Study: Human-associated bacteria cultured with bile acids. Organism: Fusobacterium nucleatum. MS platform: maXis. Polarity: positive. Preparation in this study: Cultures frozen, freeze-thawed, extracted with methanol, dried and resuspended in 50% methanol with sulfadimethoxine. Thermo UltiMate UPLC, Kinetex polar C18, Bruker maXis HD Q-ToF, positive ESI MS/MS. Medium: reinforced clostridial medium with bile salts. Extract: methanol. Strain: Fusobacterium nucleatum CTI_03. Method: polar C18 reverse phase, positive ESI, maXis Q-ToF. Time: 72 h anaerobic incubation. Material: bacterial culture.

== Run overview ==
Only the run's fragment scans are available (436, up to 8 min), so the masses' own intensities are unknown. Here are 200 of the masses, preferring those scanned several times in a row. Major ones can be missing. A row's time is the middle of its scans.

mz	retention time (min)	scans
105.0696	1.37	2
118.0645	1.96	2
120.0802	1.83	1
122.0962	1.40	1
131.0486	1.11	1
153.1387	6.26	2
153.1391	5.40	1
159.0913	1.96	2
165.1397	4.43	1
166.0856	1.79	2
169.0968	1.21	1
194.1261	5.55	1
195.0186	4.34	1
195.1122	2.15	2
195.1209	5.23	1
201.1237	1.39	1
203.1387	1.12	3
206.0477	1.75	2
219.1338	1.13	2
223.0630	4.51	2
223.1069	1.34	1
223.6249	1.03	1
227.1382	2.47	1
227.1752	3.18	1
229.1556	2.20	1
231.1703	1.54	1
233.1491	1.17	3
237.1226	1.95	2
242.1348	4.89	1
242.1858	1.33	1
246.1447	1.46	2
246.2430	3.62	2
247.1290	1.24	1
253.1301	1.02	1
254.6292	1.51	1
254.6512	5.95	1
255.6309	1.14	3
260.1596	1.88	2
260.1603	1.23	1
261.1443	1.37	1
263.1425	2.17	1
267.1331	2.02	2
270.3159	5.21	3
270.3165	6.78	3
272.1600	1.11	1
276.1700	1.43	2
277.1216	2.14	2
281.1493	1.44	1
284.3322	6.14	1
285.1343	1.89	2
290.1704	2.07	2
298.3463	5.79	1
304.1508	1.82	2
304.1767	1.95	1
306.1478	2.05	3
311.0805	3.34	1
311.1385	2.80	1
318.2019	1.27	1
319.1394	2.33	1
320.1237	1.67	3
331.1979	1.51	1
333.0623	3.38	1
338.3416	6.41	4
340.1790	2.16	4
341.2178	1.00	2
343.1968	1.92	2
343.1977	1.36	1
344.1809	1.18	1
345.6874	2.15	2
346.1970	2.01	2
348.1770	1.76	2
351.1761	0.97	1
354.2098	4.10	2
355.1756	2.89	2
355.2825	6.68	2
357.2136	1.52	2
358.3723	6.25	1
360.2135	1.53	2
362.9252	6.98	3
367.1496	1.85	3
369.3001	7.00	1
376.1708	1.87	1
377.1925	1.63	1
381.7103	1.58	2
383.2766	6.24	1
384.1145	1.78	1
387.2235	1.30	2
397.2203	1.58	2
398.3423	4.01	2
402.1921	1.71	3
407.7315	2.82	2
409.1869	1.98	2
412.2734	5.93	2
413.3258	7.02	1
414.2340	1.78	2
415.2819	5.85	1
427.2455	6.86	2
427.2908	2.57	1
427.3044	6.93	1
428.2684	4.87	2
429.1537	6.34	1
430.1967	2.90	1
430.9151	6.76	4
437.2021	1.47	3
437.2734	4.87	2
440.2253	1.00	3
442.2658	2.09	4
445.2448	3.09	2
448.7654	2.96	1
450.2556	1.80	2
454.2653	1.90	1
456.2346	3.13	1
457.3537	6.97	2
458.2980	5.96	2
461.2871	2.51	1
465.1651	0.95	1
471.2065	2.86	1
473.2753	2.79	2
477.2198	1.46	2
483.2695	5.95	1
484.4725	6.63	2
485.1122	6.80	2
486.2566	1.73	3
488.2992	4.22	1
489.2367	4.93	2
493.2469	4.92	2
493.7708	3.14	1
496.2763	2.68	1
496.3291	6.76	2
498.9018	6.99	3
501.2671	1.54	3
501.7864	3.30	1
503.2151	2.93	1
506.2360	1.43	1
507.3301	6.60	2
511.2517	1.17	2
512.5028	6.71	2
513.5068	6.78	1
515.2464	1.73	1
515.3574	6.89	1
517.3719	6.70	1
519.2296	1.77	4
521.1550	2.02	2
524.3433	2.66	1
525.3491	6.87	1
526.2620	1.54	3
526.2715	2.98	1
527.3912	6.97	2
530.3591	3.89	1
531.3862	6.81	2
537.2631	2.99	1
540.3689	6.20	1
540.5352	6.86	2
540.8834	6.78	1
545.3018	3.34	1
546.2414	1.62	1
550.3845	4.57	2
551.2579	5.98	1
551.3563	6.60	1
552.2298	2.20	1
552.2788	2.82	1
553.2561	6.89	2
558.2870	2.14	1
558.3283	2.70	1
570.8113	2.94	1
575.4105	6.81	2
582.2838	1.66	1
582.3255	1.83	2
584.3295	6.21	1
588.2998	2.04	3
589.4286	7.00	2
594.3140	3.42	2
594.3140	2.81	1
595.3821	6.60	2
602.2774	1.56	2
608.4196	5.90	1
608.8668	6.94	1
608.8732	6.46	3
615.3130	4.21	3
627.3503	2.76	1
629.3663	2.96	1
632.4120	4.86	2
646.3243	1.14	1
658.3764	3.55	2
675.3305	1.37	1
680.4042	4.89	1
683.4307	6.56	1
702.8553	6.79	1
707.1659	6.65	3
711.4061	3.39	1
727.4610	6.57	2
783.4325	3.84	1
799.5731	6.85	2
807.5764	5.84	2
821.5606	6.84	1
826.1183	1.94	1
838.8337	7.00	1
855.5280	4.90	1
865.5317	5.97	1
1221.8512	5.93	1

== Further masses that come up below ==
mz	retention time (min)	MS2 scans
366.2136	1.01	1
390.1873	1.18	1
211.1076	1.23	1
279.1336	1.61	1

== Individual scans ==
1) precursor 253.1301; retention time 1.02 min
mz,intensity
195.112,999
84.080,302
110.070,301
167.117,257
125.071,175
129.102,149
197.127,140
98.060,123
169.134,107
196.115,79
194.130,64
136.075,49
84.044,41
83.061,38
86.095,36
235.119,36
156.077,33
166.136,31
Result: Tentatively Pro-His, O=C(O)C(Cc1cnc[nH]1)NC(=O)C1CCCN1 or a related isomer (C11H16N4O3, [M+H]+).
Ranked candidates for C11H16N4O3 [M+H]+: 39% Pro-His, O=C(O)C(Cc1cnc[nH]1)NC(=O)C1CCCN1; 6% Histidylproline, NC(Cc1c[nH]cn1)C(=O)N1CCCC1C(=O)O; 55% not listed
Peaks: 84.044 C4H6NO+; 84.080 C5H10N+; 98.060 C5H8NO+; 110.070 C5H8N3+; 125.071 C6H9N2O+; 129.102 C6H13N2O+; 136.075 C8H10NO+; 167.117 C9H15N2O+ (loss of C2H2N2O2); 169.134 C9H17N2O+ (loss of C2N2O2); 195.112 C10H15N2O2+ (loss of CH2N2O)

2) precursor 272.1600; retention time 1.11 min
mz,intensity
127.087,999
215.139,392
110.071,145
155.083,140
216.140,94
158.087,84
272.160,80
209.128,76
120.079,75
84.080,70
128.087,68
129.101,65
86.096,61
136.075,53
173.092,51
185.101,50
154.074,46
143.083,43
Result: Tentatively Gly-Pro-Val, CC(C)C(NC(=O)C1CCCN1C(=O)CN)C(=O)O or a related isomer (C12H21N3O4, [M+H]+).
Peaks: 84.080 C5H10N+; 86.096 C5H12N+; 110.071 C5H8N3+; 127.087 C6H11N2O+; 129.101 C6H13N2O+; 136.075 C8H10NO+; 173.092 C7H13N2O3+ (loss of C5H9NO); 209.128 C11H17N2O2+ (loss of CH5NO2); 215.139 C10H19N2O3+ (loss of C2H3NO); 272.160 C12H22N3O4+ precursor

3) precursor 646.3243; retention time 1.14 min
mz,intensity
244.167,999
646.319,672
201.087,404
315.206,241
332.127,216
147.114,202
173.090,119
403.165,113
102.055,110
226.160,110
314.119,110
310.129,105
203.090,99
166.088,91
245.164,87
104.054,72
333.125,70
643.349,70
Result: Tentatively CSCCC(NC(=O)C(C)NC(=O)C(N)CCC(=O)O)C(=O)NC(C)C(=O)N1CCCC1C(=O)NC(CCCCN)C(=O)O or a related isomer (C27H47N7O9S, [M+H]+). Class: Polypeptides.
Peaks: 102.055 C4H8NO2+; 166.088 C6H16NO2S+; 226.160 C16H20N+; 245.164 C15H21N2O+; 315.206 C19H27N2O2+; 403.165 C16H27N4O6S+; 646.319 C27H48N7O9S+ precursor

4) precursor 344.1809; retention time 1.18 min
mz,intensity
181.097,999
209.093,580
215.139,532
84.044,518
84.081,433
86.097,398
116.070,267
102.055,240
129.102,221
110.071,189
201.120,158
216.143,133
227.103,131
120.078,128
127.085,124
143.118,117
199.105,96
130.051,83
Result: Tentatively Glu-Pro-Val, CC(C)C(NC(=O)C1CCCN1C(=O)C(N)CCC(=O)O)C(=O)O or a related isomer (C15H25N3O6, [M+H]+).
Peaks: 84.044 C4H6NO+; 84.081 C5H10N+; 102.055 C4H8NO2+; 110.071 C5H8N3+; 116.070 C5H10NO2+; 129.102 C6H13N2O+; 143.118 C7H15N2O+; 181.097 C9H13N2O2+; 209.093 C13H11N3+•; 215.139 C10H19N2O3+; 227.103 C10H15N2O4+

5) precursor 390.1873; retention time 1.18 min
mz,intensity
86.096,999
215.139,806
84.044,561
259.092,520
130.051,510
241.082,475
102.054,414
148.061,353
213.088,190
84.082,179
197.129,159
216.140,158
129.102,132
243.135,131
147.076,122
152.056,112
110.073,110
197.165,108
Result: Tentatively Leu-Glu-Glu, CC(C)CC(N)C(=O)NC(CCC(=O)O)C(=O)NC(CCC(=O)O)C(=O)O or a related isomer (C16H27N3O8, [M+H]+). Class: Polypeptides.
Ranked candidates for C16H27N3O8 [M+H]+: 40% Leu-Glu-Glu, CC(C)CC(N)C(=O)NC(CCC(=O)O)C(=O)NC(CCC(=O)O)C(=O)O; 6% Ile-Glu-Glu, CCC(C)C(N)C(=O)NC(CCC(=O)O)C(=O)NC(CCC(=O)O)C(=O)O; 54% not listed
Peaks: 84.044 C4H6NO+; 86.096 C5H12N+; 102.054 C4H8NO2+; 129.102 C6H13N2O+; 130.051 C8H6N2+•; 147.076 C5H11N2O3+; 197.165 C11H21N2O+; 213.088 C12H11N3O+•; 215.139 C10H19N2O3+; 241.082 C10H13N2O5+; 243.135 C11H19N2O4+; 259.092 C10H15N2O6+

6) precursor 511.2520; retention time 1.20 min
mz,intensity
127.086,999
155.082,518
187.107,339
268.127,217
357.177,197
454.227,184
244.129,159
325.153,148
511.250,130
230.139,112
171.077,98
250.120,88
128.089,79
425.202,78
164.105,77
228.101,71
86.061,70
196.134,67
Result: Tentatively CC(NC(=O)C1CCCN1C(=O)CNC(=O)C1CC(O)CN1C(=O)C1CCCN1C(=O)CN)C(=O)O or a related isomer (C22H34N6O8, [M+H]+). Class: Polypeptides.
Peaks: 86.061 C4H8NO+; 127.086 C6H11N2O+; 155.082 C7H11N2O2+; 171.077 C7H11N2O3+; 187.107 C8H15N2O3+; 228.101 C14H14NO2+; 244.129 C10H18N3O4+; 325.153 C19H21N2O3+; 357.177 C15H25N4O6+; 425.202 C19H29N4O7+ (loss of C3H6N2O); 454.227 C20H32N5O7+ (loss of C2H3NO); 511.250 C22H35N6O8+ precursor

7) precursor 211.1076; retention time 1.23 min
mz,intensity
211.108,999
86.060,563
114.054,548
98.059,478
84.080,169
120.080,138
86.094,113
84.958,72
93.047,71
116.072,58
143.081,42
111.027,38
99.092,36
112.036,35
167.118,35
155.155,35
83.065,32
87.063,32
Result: Tentatively Cyclic-Pro-hyp, O=C1C2CC(O)CN2C(=O)C2CCCN12 or a related isomer (C10H14N2O3, [M+H]+). Class: Carboxylic acids and derivatives.
Peaks: 84.080 C5H10N+; 86.060 C4H8NO+; 98.059 C5H8NO+; 99.092 C5H11N2+; 114.054 C5H8NO2+ (loss of C5H7NO); 120.080 C8H10N+ (loss of C2H5NO3); 143.081 C6H11N2O2+ (loss of C4H4O); 167.118 C9H15N2O+ (loss of CO2); 211.108 C10H15N2O3+ precursor

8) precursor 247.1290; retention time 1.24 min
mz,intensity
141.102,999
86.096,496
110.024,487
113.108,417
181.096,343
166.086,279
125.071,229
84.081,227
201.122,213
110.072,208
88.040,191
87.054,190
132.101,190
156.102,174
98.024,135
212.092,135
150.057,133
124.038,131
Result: Tentatively aspartylleucine, CC(C)CC(NC(=O)C(N)CC(=O)O)C(=O)O or a related isomer (C10H18N2O5, [M+H]+).
Peaks: 84.081 C5H10N+; 86.096 C5H12N+; 87.054 C3H7N2O+; 98.024 C4H4NO2+; 110.024 C5H4NO2+; 124.038 C6H6NO2+; 125.071 C6H9N2O+; 132.101 C6H14NO2+; 141.102 C7H13N2O+; 156.102 C8H14NO2+ (loss of C2H5NO3); 166.086 C9H12NO2+; 181.096 C9H13N2O2+; 201.122 C9H17N2O3+ (loss of CH2O2); 212.092 C10H14NO4+ (loss of H2O + NH3)

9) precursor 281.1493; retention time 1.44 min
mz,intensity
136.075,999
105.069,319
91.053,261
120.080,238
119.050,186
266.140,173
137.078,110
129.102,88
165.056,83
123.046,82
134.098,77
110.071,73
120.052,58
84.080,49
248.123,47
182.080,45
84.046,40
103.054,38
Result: Tentatively Tyrosyl-Valine, CC(C)C(NC(=O)C(N)Cc1ccc(O)cc1)C(=O)O or a related isomer (C14H20N2O4, [M+H]+). Class: Carboxylic acids and derivatives.
Peaks: 84.080 C5H10N+; 91.053 C7H7+; 105.069 C8H9+; 119.050 C8H7O+; 120.080 C8H10N+; 129.102 C6H13N2O+; 136.075 C8H10NO+; 182.080 C9H12NO3+ (loss of C5H9NO)

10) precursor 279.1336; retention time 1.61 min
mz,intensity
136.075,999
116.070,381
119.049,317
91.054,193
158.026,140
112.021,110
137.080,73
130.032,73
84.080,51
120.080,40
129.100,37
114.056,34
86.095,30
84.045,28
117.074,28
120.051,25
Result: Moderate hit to tyrosyl-proline, NC(Cc1ccc(O)cc1)C(=O)N1CCCC1C(=O)O; C14H18N2O4 as [M+H]+. The formula is firmer than the structure.
Peaks: 84.080 C5H10N+; 91.054 C7H7+; 116.070 C5H10NO2+; 119.049 C8H7O+; 120.080 C8H10N+; 136.075 C8H10NO+

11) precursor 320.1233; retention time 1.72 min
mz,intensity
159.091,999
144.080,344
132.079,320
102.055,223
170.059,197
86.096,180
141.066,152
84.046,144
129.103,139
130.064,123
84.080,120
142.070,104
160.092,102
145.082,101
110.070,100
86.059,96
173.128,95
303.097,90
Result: [M+H]+ of C15H17N3O5; probably Tryptophyl-Aspartate, NC(Cc1c[nH]c2ccccc12)C(=O)NC(CC(=O)O)C(=O)O or a near isomer. Class: Carboxylic acids and derivatives.
Peaks: 84.080 C5H10N+; 86.059 C4H8NO+; 86.096 C5H12N+; 102.055 C4H8NO2+; 129.103 C6H13N2O+; 130.064 C9H8N+; 141.066 C6H9N2O2+; 144.080 C10H10N+; 159.091 C10H11N2+; 170.059 C11H8NO+; 303.097 C15H15N2O5+ (loss of NH3)

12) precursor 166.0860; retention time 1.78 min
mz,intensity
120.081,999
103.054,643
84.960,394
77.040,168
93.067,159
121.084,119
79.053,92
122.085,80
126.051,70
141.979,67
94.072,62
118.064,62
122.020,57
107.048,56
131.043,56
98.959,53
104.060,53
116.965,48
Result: Likely Phenylalanine, NC(Cc1ccccc1)C(=O)O (C9H11NO2, [M+H]+). A better scan would help confirm this.
Ranked candidates for C9H11NO2 [M+H]+: 81% Phenylalanine, NC(Cc1ccccc1)C(=O)O; 19% not listed
Peaks: 79.053 C6H7+ from *c1ccccc1; 103.054 C8H7+ (loss of CH5NO2); 107.048 C7H7O+ (loss of C2H5NO); 120.081 C8H10N+ phenylalanine immonium

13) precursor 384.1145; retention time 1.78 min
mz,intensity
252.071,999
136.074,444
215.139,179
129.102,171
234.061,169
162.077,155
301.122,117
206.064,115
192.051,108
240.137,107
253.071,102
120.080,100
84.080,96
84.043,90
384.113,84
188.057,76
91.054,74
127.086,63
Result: Likely S-N6-succinyladenosine, O=C(O)CC(Nc1ncnc2c1ncn2C1OC(CO)C(O)C1O)C(=O)O (C14H17N5O8, [M+H]+). Class: Purine nucleosides.
Ranked candidates for C14H17N5O8 [M+H]+: 78% S-N6-succinyladenosine, O=C(O)CC(Nc1ncnc2c1ncn2C1OC(CO)C(O)C1O)C(=O)O; 22% not listed
Peaks: 84.080 C5H10N+; 91.054 C7H7+; 120.080 C8H10N+; 127.086 C6H11N2O+; 129.102 C6H13N2O+; 136.074 C8H10NO+; 162.077 C7H8N5+; 188.057 C8H6N5O+; 192.051 C7H6N5O2+; 384.113 C14H18N5O8+ precursor

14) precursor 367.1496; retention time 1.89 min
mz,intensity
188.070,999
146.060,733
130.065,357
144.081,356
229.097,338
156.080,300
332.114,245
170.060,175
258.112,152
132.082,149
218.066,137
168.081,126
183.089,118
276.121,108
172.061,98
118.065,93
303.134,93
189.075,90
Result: C17H22N2O7, [M+H]+: 1-beta-D-Glucopyranosyl-L-tryptophan or an isomer (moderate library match). NC(Cc1cn(C2OC(CO)C(O)C(O)C2O)c2ccccc12)C(=O)O.
Peaks: 118.065 C8H8N+; 130.065 C9H8N+; 146.060 C9H8NO+; 156.080 C11H10N+; 170.060 C11H8NO+; 183.089 C9H13NO3+•; 188.070 C11H10NO2+; 218.066 C8H12NO6+; 229.097 C13H13N2O2+; 258.112 C15H16NO3+; 303.134 C16H19N2O4+ (loss of CH2O2 + H2O)

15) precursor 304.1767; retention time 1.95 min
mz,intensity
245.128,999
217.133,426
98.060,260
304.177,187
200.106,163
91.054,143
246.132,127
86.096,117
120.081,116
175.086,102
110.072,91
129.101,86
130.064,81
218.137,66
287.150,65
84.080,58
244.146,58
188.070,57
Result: [M+H]+ of C15H21N5O2; probably N=C(N)NCCCC1NC(=O)C(Cc2ccccc2)NC1=O or a near isomer. Class: Carboxylic acids and derivatives.
Peaks: 84.080 C5H10N+; 86.096 C5H12N+; 91.054 C7H7+; 98.060 C5H8NO+; 120.081 C8H10N+; 130.064 C9H8N+; 175.086 C10H11N2O+; 188.070 C11H10NO2+; 200.106 C13H14NO+; 217.133 C13H17N2O+ (loss of C2H5N3O); 245.128 C14H17N2O2+ (loss of CH5N3); 287.150 C15H19N4O2+ (loss of NH3); 304.177 C15H22N5O2+ precursor

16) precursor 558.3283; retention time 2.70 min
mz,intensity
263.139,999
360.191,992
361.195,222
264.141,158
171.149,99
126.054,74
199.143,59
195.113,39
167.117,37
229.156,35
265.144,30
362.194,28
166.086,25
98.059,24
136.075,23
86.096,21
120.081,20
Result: [M+H]+ of C29H43N5O6; probably CC(C)C(N)C(=O)NC(C(=O)N1CCCC1C(=O)N1CCCC1C(=O)NC(Cc1ccccc1)C(=O)O)C(C)C or a near isomer. Class: Polypeptides.
Peaks: 126.054 C6H8NO2+; 171.149 C9H19N2O+; 199.143 C10H19N2O2+; 263.139 C14H19N2O3+; 360.191 C19H26N3O4+

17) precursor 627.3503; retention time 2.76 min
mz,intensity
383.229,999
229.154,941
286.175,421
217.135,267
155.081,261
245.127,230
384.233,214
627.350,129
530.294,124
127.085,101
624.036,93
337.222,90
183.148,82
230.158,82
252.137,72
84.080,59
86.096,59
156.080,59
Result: [M+H]+ of C32H46N6O7; probably Isoleucine, L-prolyl-phenylalanyl-prolylglycyl-prolyl-, CCC(C)C(NC(=O)C1CCCN1C(=O)CNC(=O)C1CCCN1C(=O)C(Cc1ccccc1)NC(=O)C1CCCN1)C(=O)O or a near isomer. Class: Polypeptides.
Peaks: 84.080 C5H10N+; 86.096 C5H12N+; 155.081 C7H11N2O2+; 156.080 C11H10N+; 183.148 C10H19N2O+; 229.154 C11H21N2O3+; 245.127 C14H17N2O2+; 286.175 C13H24N3O4+; 383.229 C18H31N4O5+; 530.294 C27H40N5O6+ (loss of C5H7NO); 627.350 C32H47N6O7+ precursor

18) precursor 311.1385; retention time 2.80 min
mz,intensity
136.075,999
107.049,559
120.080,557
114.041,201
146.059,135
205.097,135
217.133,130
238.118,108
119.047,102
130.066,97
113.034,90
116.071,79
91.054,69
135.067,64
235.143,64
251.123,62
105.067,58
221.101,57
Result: [M+H]+ of C18H18N2O3; probably cyclo(L-Tyr-Phe), O=C1NC(Cc2ccc(O)cc2)C(=O)NC1Cc1ccccc1 or a near isomer. Class: Carboxylic acids and derivatives.
Peaks: 91.054 C7H7+; 107.049 C7H7O+; 113.034 C4H5N2O2+; 116.071 C5H10NO2+; 120.080 C8H10N+; 136.075 C8H10NO+; 205.097 C11H13N2O2+

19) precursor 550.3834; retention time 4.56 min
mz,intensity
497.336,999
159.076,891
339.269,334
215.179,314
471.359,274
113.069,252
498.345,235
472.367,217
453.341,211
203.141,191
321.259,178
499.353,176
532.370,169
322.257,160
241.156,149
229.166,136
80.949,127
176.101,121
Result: [M+H]+ of C30H51N3O6; probably Citrulline-UDCA, CC(CCC(=O)NC(CCCNC(N)=O)C(=O)O)C1CCC2C3C(O)CC4CC(O)CCC4(C)C3CCC12C or a near isomer. Class: Steroids and steroid derivatives.
Peaks: 159.076 C6H11N2O3+; 203.141 C12H17N3+•; 215.179 C16H23+; 241.156 C15H19N3+•; 322.257 C16H36NO5+; 339.269 C24H35O+; 453.341 C26H47NO5+•; 471.359 C29H47N2O3+ (loss of CH5NO3); 472.367 C29H48N2O3+•; 497.336 C30H45N2O4+ (loss of 2 H2O + NH3); 498.345 C30H46N2O4+•; 532.370 C30H50N3O5+ (loss of H2O)

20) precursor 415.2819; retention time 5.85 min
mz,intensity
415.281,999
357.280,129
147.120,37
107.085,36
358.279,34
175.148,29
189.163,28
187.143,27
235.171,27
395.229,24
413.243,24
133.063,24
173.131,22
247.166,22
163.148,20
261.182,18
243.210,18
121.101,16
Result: Tentatively Deoxycholic acid, CC(CCC(=O)O)C1CCC2C3CCC4CC(O)CCC4(C)C3CC(O)C12C or a related isomer (C24H40O4, [M+Na]+). Class: Steroids and steroid derivatives.
Ranked candidates for C24H40O4 [M+Na]+: 10% Deoxycholic acid, CC(CCC(=O)O)C1CCC2C3CCC4CC(O)CCC4(C)C3CC(O)C12C; 9% 1beta,3alpha-Dihydroxy-5beta-cholan-24-oic Acid, CC(CCC(=O)O)C1CCC2C3CCC4CC(O)CC(O)C4(C)C3CCC12C; 8% Hyodeoxycholic acid, CC(CCC(=O)O)C1CCC2C3CC(O)C4CC(O)CCC4(C)C3CCC12C; 4% ChenoDeoxyCholic acid, CC(CCC(=O)O)C1CCC2C3C(O)CC4CC(O)CCC4(C)C3CCC12C; 69% not listed
Peaks: 107.085 C8H11+; 121.101 C9H13+; 163.148 C12H19+; 175.148 C13H19+; 189.163 C14H21+; 243.210 C18H27+; 247.166 C14H24NaO2+; 261.182 C15H26NaO2+; 357.280 C24H37O2+; 415.281 C24H40NaO4+ precursor

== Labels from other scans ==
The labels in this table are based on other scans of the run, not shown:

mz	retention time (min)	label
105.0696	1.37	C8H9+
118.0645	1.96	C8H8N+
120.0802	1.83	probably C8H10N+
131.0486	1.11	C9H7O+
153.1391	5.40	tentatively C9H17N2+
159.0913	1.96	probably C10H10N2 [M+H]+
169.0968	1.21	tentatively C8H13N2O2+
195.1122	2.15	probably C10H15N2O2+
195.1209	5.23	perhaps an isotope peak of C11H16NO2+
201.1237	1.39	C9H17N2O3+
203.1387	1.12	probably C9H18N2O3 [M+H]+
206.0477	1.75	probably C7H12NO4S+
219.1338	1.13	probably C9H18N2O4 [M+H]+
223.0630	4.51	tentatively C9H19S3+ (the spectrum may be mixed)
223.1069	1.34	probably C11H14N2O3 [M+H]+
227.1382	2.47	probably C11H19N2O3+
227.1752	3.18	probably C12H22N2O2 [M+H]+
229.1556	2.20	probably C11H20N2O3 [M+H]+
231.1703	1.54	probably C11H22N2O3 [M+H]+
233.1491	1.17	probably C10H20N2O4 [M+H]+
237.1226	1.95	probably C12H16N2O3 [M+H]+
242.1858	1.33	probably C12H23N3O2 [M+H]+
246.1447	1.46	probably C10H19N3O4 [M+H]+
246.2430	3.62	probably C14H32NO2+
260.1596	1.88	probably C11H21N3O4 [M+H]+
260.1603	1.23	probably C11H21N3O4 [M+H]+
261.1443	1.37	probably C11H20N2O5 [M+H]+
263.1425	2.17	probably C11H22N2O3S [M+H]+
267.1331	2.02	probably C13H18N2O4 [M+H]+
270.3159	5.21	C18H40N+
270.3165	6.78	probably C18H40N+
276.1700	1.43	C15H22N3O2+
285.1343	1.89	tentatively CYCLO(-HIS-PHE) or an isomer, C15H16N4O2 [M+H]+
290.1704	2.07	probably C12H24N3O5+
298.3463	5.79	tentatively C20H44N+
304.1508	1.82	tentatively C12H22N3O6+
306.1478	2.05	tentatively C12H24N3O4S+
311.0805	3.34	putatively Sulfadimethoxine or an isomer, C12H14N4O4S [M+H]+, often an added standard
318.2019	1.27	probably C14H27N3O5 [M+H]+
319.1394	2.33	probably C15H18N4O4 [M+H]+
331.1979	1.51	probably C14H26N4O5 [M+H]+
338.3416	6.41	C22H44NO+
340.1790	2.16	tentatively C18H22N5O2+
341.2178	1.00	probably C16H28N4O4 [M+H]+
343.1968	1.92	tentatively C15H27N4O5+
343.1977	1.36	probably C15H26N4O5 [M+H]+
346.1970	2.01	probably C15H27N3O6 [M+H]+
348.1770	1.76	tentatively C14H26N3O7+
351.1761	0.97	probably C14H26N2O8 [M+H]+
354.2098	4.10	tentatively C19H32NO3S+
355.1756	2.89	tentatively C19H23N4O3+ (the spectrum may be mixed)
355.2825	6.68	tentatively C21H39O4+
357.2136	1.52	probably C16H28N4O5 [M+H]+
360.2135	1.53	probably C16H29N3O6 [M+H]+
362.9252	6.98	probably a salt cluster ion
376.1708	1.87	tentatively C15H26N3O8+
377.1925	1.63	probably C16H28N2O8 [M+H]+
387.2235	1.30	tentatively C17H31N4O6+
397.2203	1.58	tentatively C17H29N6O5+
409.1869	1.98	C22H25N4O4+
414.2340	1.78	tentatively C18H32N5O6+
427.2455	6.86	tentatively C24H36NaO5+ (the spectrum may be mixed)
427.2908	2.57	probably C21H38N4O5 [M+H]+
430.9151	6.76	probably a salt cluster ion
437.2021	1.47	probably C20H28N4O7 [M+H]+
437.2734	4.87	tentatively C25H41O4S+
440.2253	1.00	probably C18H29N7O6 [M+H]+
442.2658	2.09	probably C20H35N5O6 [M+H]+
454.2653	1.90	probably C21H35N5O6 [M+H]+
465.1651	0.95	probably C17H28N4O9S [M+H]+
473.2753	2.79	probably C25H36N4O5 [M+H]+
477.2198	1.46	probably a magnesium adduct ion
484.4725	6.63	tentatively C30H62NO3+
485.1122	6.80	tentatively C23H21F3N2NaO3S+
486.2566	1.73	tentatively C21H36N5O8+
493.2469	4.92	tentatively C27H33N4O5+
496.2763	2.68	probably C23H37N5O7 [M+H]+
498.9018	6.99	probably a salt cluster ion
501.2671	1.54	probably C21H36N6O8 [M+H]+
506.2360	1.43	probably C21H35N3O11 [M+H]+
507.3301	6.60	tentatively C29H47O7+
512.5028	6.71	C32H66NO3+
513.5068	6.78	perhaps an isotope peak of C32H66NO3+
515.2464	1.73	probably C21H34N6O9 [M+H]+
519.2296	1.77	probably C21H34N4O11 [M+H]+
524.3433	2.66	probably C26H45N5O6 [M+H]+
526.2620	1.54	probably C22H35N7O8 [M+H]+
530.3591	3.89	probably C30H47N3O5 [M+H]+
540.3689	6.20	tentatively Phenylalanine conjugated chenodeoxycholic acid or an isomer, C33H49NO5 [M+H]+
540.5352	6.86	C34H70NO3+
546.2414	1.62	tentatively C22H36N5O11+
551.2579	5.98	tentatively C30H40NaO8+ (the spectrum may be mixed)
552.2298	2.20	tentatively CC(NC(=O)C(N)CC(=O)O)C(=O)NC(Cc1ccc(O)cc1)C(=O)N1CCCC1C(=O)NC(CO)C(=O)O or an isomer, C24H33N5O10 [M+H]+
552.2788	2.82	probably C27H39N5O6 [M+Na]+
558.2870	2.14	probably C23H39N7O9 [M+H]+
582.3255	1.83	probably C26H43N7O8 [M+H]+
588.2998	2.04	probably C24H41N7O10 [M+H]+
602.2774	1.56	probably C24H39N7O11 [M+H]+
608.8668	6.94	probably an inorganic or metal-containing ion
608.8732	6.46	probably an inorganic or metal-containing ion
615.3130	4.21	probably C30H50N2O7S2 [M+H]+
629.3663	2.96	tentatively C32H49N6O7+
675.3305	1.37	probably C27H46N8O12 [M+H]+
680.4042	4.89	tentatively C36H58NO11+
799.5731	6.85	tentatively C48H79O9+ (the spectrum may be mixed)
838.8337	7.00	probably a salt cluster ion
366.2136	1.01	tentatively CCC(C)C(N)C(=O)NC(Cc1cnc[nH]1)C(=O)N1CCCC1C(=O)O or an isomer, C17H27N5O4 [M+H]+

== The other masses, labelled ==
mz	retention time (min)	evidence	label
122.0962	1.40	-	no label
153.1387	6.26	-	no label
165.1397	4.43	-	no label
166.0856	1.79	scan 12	likely Phenylalanine, C9H11NO2 [M+H]+
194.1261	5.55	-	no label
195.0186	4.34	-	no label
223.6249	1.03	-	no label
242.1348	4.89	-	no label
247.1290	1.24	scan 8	tentatively aspartylleucine or an isomer, C10H18N2O5 [M+H]+
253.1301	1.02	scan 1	tentatively Pro-His or an isomer, C11H16N4O3 [M+H]+
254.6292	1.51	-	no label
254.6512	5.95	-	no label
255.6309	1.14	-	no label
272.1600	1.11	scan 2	tentatively Gly-Pro-Val or an isomer, C12H21N3O4 [M+H]+
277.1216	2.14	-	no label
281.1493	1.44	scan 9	tentatively Tyrosyl-Valine or an isomer, C14H20N2O4 [M+H]+
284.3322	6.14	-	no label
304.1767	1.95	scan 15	likely N=C(N)NCCCC1NC(=O)C(Cc2ccccc2)NC1=O or an isomer, C15H21N5O2 [M+H]+
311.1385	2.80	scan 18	likely cyclo(L-Tyr-Phe) or an isomer, C18H18N2O3 [M+H]+
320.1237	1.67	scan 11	likely Tryptophyl-Aspartate or an isomer, C15H17N3O5 [M+H]+
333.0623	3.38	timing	probably [M+Na]+ of the molecule that gives 311.0805 (putatively Sulfadimethoxine or an isomer), often an added standard
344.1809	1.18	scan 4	tentatively Glu-Pro-Val or an isomer, C15H25N3O6 [M+H]+
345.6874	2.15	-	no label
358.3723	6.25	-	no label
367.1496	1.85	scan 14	tentatively 1-beta-D-Glucopyranosyl-L-tryptophan or an isomer, C17H22N2O7 [M+H]+
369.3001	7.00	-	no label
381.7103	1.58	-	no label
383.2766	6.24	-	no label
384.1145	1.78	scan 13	likely S-N6-succinyladenosine, C14H17N5O8 [M+H]+
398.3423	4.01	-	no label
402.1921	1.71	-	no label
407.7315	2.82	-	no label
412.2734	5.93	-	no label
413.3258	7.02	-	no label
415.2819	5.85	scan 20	tentatively Deoxycholic acid or an isomer, C24H40O4 [M+Na]+
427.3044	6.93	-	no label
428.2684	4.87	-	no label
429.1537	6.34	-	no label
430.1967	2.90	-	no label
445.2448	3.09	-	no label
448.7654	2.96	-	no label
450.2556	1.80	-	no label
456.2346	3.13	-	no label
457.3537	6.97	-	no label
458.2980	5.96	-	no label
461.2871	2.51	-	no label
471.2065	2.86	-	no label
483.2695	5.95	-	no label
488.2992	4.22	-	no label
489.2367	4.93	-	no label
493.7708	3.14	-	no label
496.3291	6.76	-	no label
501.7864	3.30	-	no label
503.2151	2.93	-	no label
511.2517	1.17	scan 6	tentatively CC(NC(=O)C1CCCN1C(=O)CNC(=O)C1CC(O)CN1C(=O)C1CCCN1C(=O)CN)C(=O)O or an isomer, C22H34N6O8 [M+H]+
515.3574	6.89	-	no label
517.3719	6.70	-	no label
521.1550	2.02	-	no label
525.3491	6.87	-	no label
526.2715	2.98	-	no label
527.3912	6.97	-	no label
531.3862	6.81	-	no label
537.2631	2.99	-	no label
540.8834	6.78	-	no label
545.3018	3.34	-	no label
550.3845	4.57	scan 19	likely Citrulline-UDCA or an isomer, C30H51N3O6 [M+H]+
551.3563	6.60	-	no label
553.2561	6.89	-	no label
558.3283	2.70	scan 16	likely CC(C)C(N)C(=O)NC(C(=O)N1CCCC1C(=O)N1CCCC1C(=O)NC(Cc1ccccc1)C(=O)O)C(C)C or an isomer, C29H43N5O6 [M+H]+
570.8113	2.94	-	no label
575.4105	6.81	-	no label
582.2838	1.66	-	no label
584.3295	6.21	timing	probably [M+2Na-H]+ of the molecule that gives 540.3689 (C33H49NO5)
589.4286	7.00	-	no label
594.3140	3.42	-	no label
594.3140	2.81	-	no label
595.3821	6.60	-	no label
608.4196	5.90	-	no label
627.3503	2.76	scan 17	likely Isoleucine, L-prolyl-phenylalanyl-prolylglycyl-prolyl- or an isomer, C32H46N6O7 [M+H]+
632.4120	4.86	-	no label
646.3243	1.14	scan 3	tentatively CSCCC(NC(=O)C(C)NC(=O)C(N)CCC(=O)O)C(=O)NC(C)C(=O)N1CCCC1C(=O)NC(CCCCN)C(=O)O or an isomer, C27H47N7O9S [M+H]+
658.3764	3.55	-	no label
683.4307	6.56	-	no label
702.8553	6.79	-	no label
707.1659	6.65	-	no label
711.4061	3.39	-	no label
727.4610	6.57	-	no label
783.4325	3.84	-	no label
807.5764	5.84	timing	probably [2M+Na]+ of the molecule that gives 415.2819 (tentatively Deoxycholic acid or an isomer)
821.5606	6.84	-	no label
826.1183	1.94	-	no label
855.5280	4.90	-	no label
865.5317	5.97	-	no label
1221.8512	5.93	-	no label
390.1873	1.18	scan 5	tentatively Leu-Glu-Glu or an isomer, C16H27N3O8 [M+H]+
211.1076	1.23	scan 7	tentatively Cyclic-Pro-hyp or an isomer, C10H14N2O3 [M+H]+
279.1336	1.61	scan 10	tentatively tyrosyl-proline or an isomer, C14H18N2O4 [M+H]+

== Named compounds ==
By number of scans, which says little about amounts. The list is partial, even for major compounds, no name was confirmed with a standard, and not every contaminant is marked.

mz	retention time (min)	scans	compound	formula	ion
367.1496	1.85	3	tentatively 1-beta-D-Glucopyranosyl-L-tryptophan or an isomer	C17H22N2O7	[M+H]+
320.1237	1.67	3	likely Tryptophyl-Aspartate or an isomer	C15H17N3O5	[M+H]+
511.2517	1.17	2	tentatively CC(NC(=O)C1CCCN1C(=O)CNC(=O)C1CC(O)CN1C(=O)C1CCCN1C(=O)CN)C(=O)O or an isomer	C22H34N6O8	[M+H]+
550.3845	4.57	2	likely Citrulline-UDCA or an isomer	C30H51N3O6	[M+H]+
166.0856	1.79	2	likely Phenylalanine	C9H11NO2	[M+H]+
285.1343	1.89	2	tentatively CYCLO(-HIS-PHE) or an isomer	C15H16N4O2	[M+H]+
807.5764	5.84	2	tentatively Deoxycholic acid or an isomer	C24H40O4	probably [2M+Na]+
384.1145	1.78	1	likely S-N6-succinyladenosine	C14H17N5O8	[M+H]+
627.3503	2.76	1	likely Isoleucine, L-prolyl-phenylalanyl-prolylglycyl-prolyl- or an isomer	C32H46N6O7	[M+H]+
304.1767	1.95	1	likely N=C(N)NCCCC1NC(=O)C(Cc2ccccc2)NC1=O or an isomer	C15H21N5O2	[M+H]+
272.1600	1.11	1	tentatively Gly-Pro-Val or an isomer	C12H21N3O4	[M+H]+
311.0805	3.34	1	putatively Sulfadimethoxine or an isomer, often an added standard	C12H14N4O4S	[M+H]+
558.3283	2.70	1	likely CC(C)C(N)C(=O)NC(C(=O)N1CCCC1C(=O)N1CCCC1C(=O)NC(Cc1ccccc1)C(=O)O)C(C)C or an isomer	C29H43N5O6	[M+H]+
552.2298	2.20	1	tentatively CC(NC(=O)C(N)CC(=O)O)C(=O)NC(Cc1ccc(O)cc1)C(=O)N1CCCC1C(=O)NC(CO)C(=O)O or an isomer	C24H33N5O10	[M+H]+
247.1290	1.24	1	tentatively aspartylleucine or an isomer	C10H18N2O5	[M+H]+
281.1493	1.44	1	tentatively Tyrosyl-Valine or an isomer	C14H20N2O4	[M+H]+
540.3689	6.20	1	tentatively Phenylalanine conjugated chenodeoxycholic acid or an isomer	C33H49NO5	[M+H]+
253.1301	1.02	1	tentatively Pro-His or an isomer	C11H16N4O3	[M+H]+
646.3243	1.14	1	tentatively CSCCC(NC(=O)C(C)NC(=O)C(N)CCC(=O)O)C(=O)NC(C)C(=O)N1CCCC1C(=O)NC(CCCCN)C(=O)O or an isomer	C27H47N7O9S	[M+H]+
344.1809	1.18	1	tentatively Glu-Pro-Val or an isomer	C15H25N3O6	[M+H]+
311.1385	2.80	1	likely cyclo(L-Tyr-Phe) or an isomer	C18H18N2O3	[M+H]+
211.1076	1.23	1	tentatively Cyclic-Pro-hyp or an isomer	C10H14N2O3	[M+H]+
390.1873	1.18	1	tentatively Leu-Glu-Glu or an isomer	C16H27N3O8	[M+H]+
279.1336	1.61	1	tentatively tyrosyl-proline or an isomer	C14H18N2O4	[M+H]+
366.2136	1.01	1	tentatively CCC(C)C(N)C(=O)NC(Cc1cnc[nH]1)C(=O)N1CCCC1C(=O)O or an isomer	C17H27N5O4	[M+H]+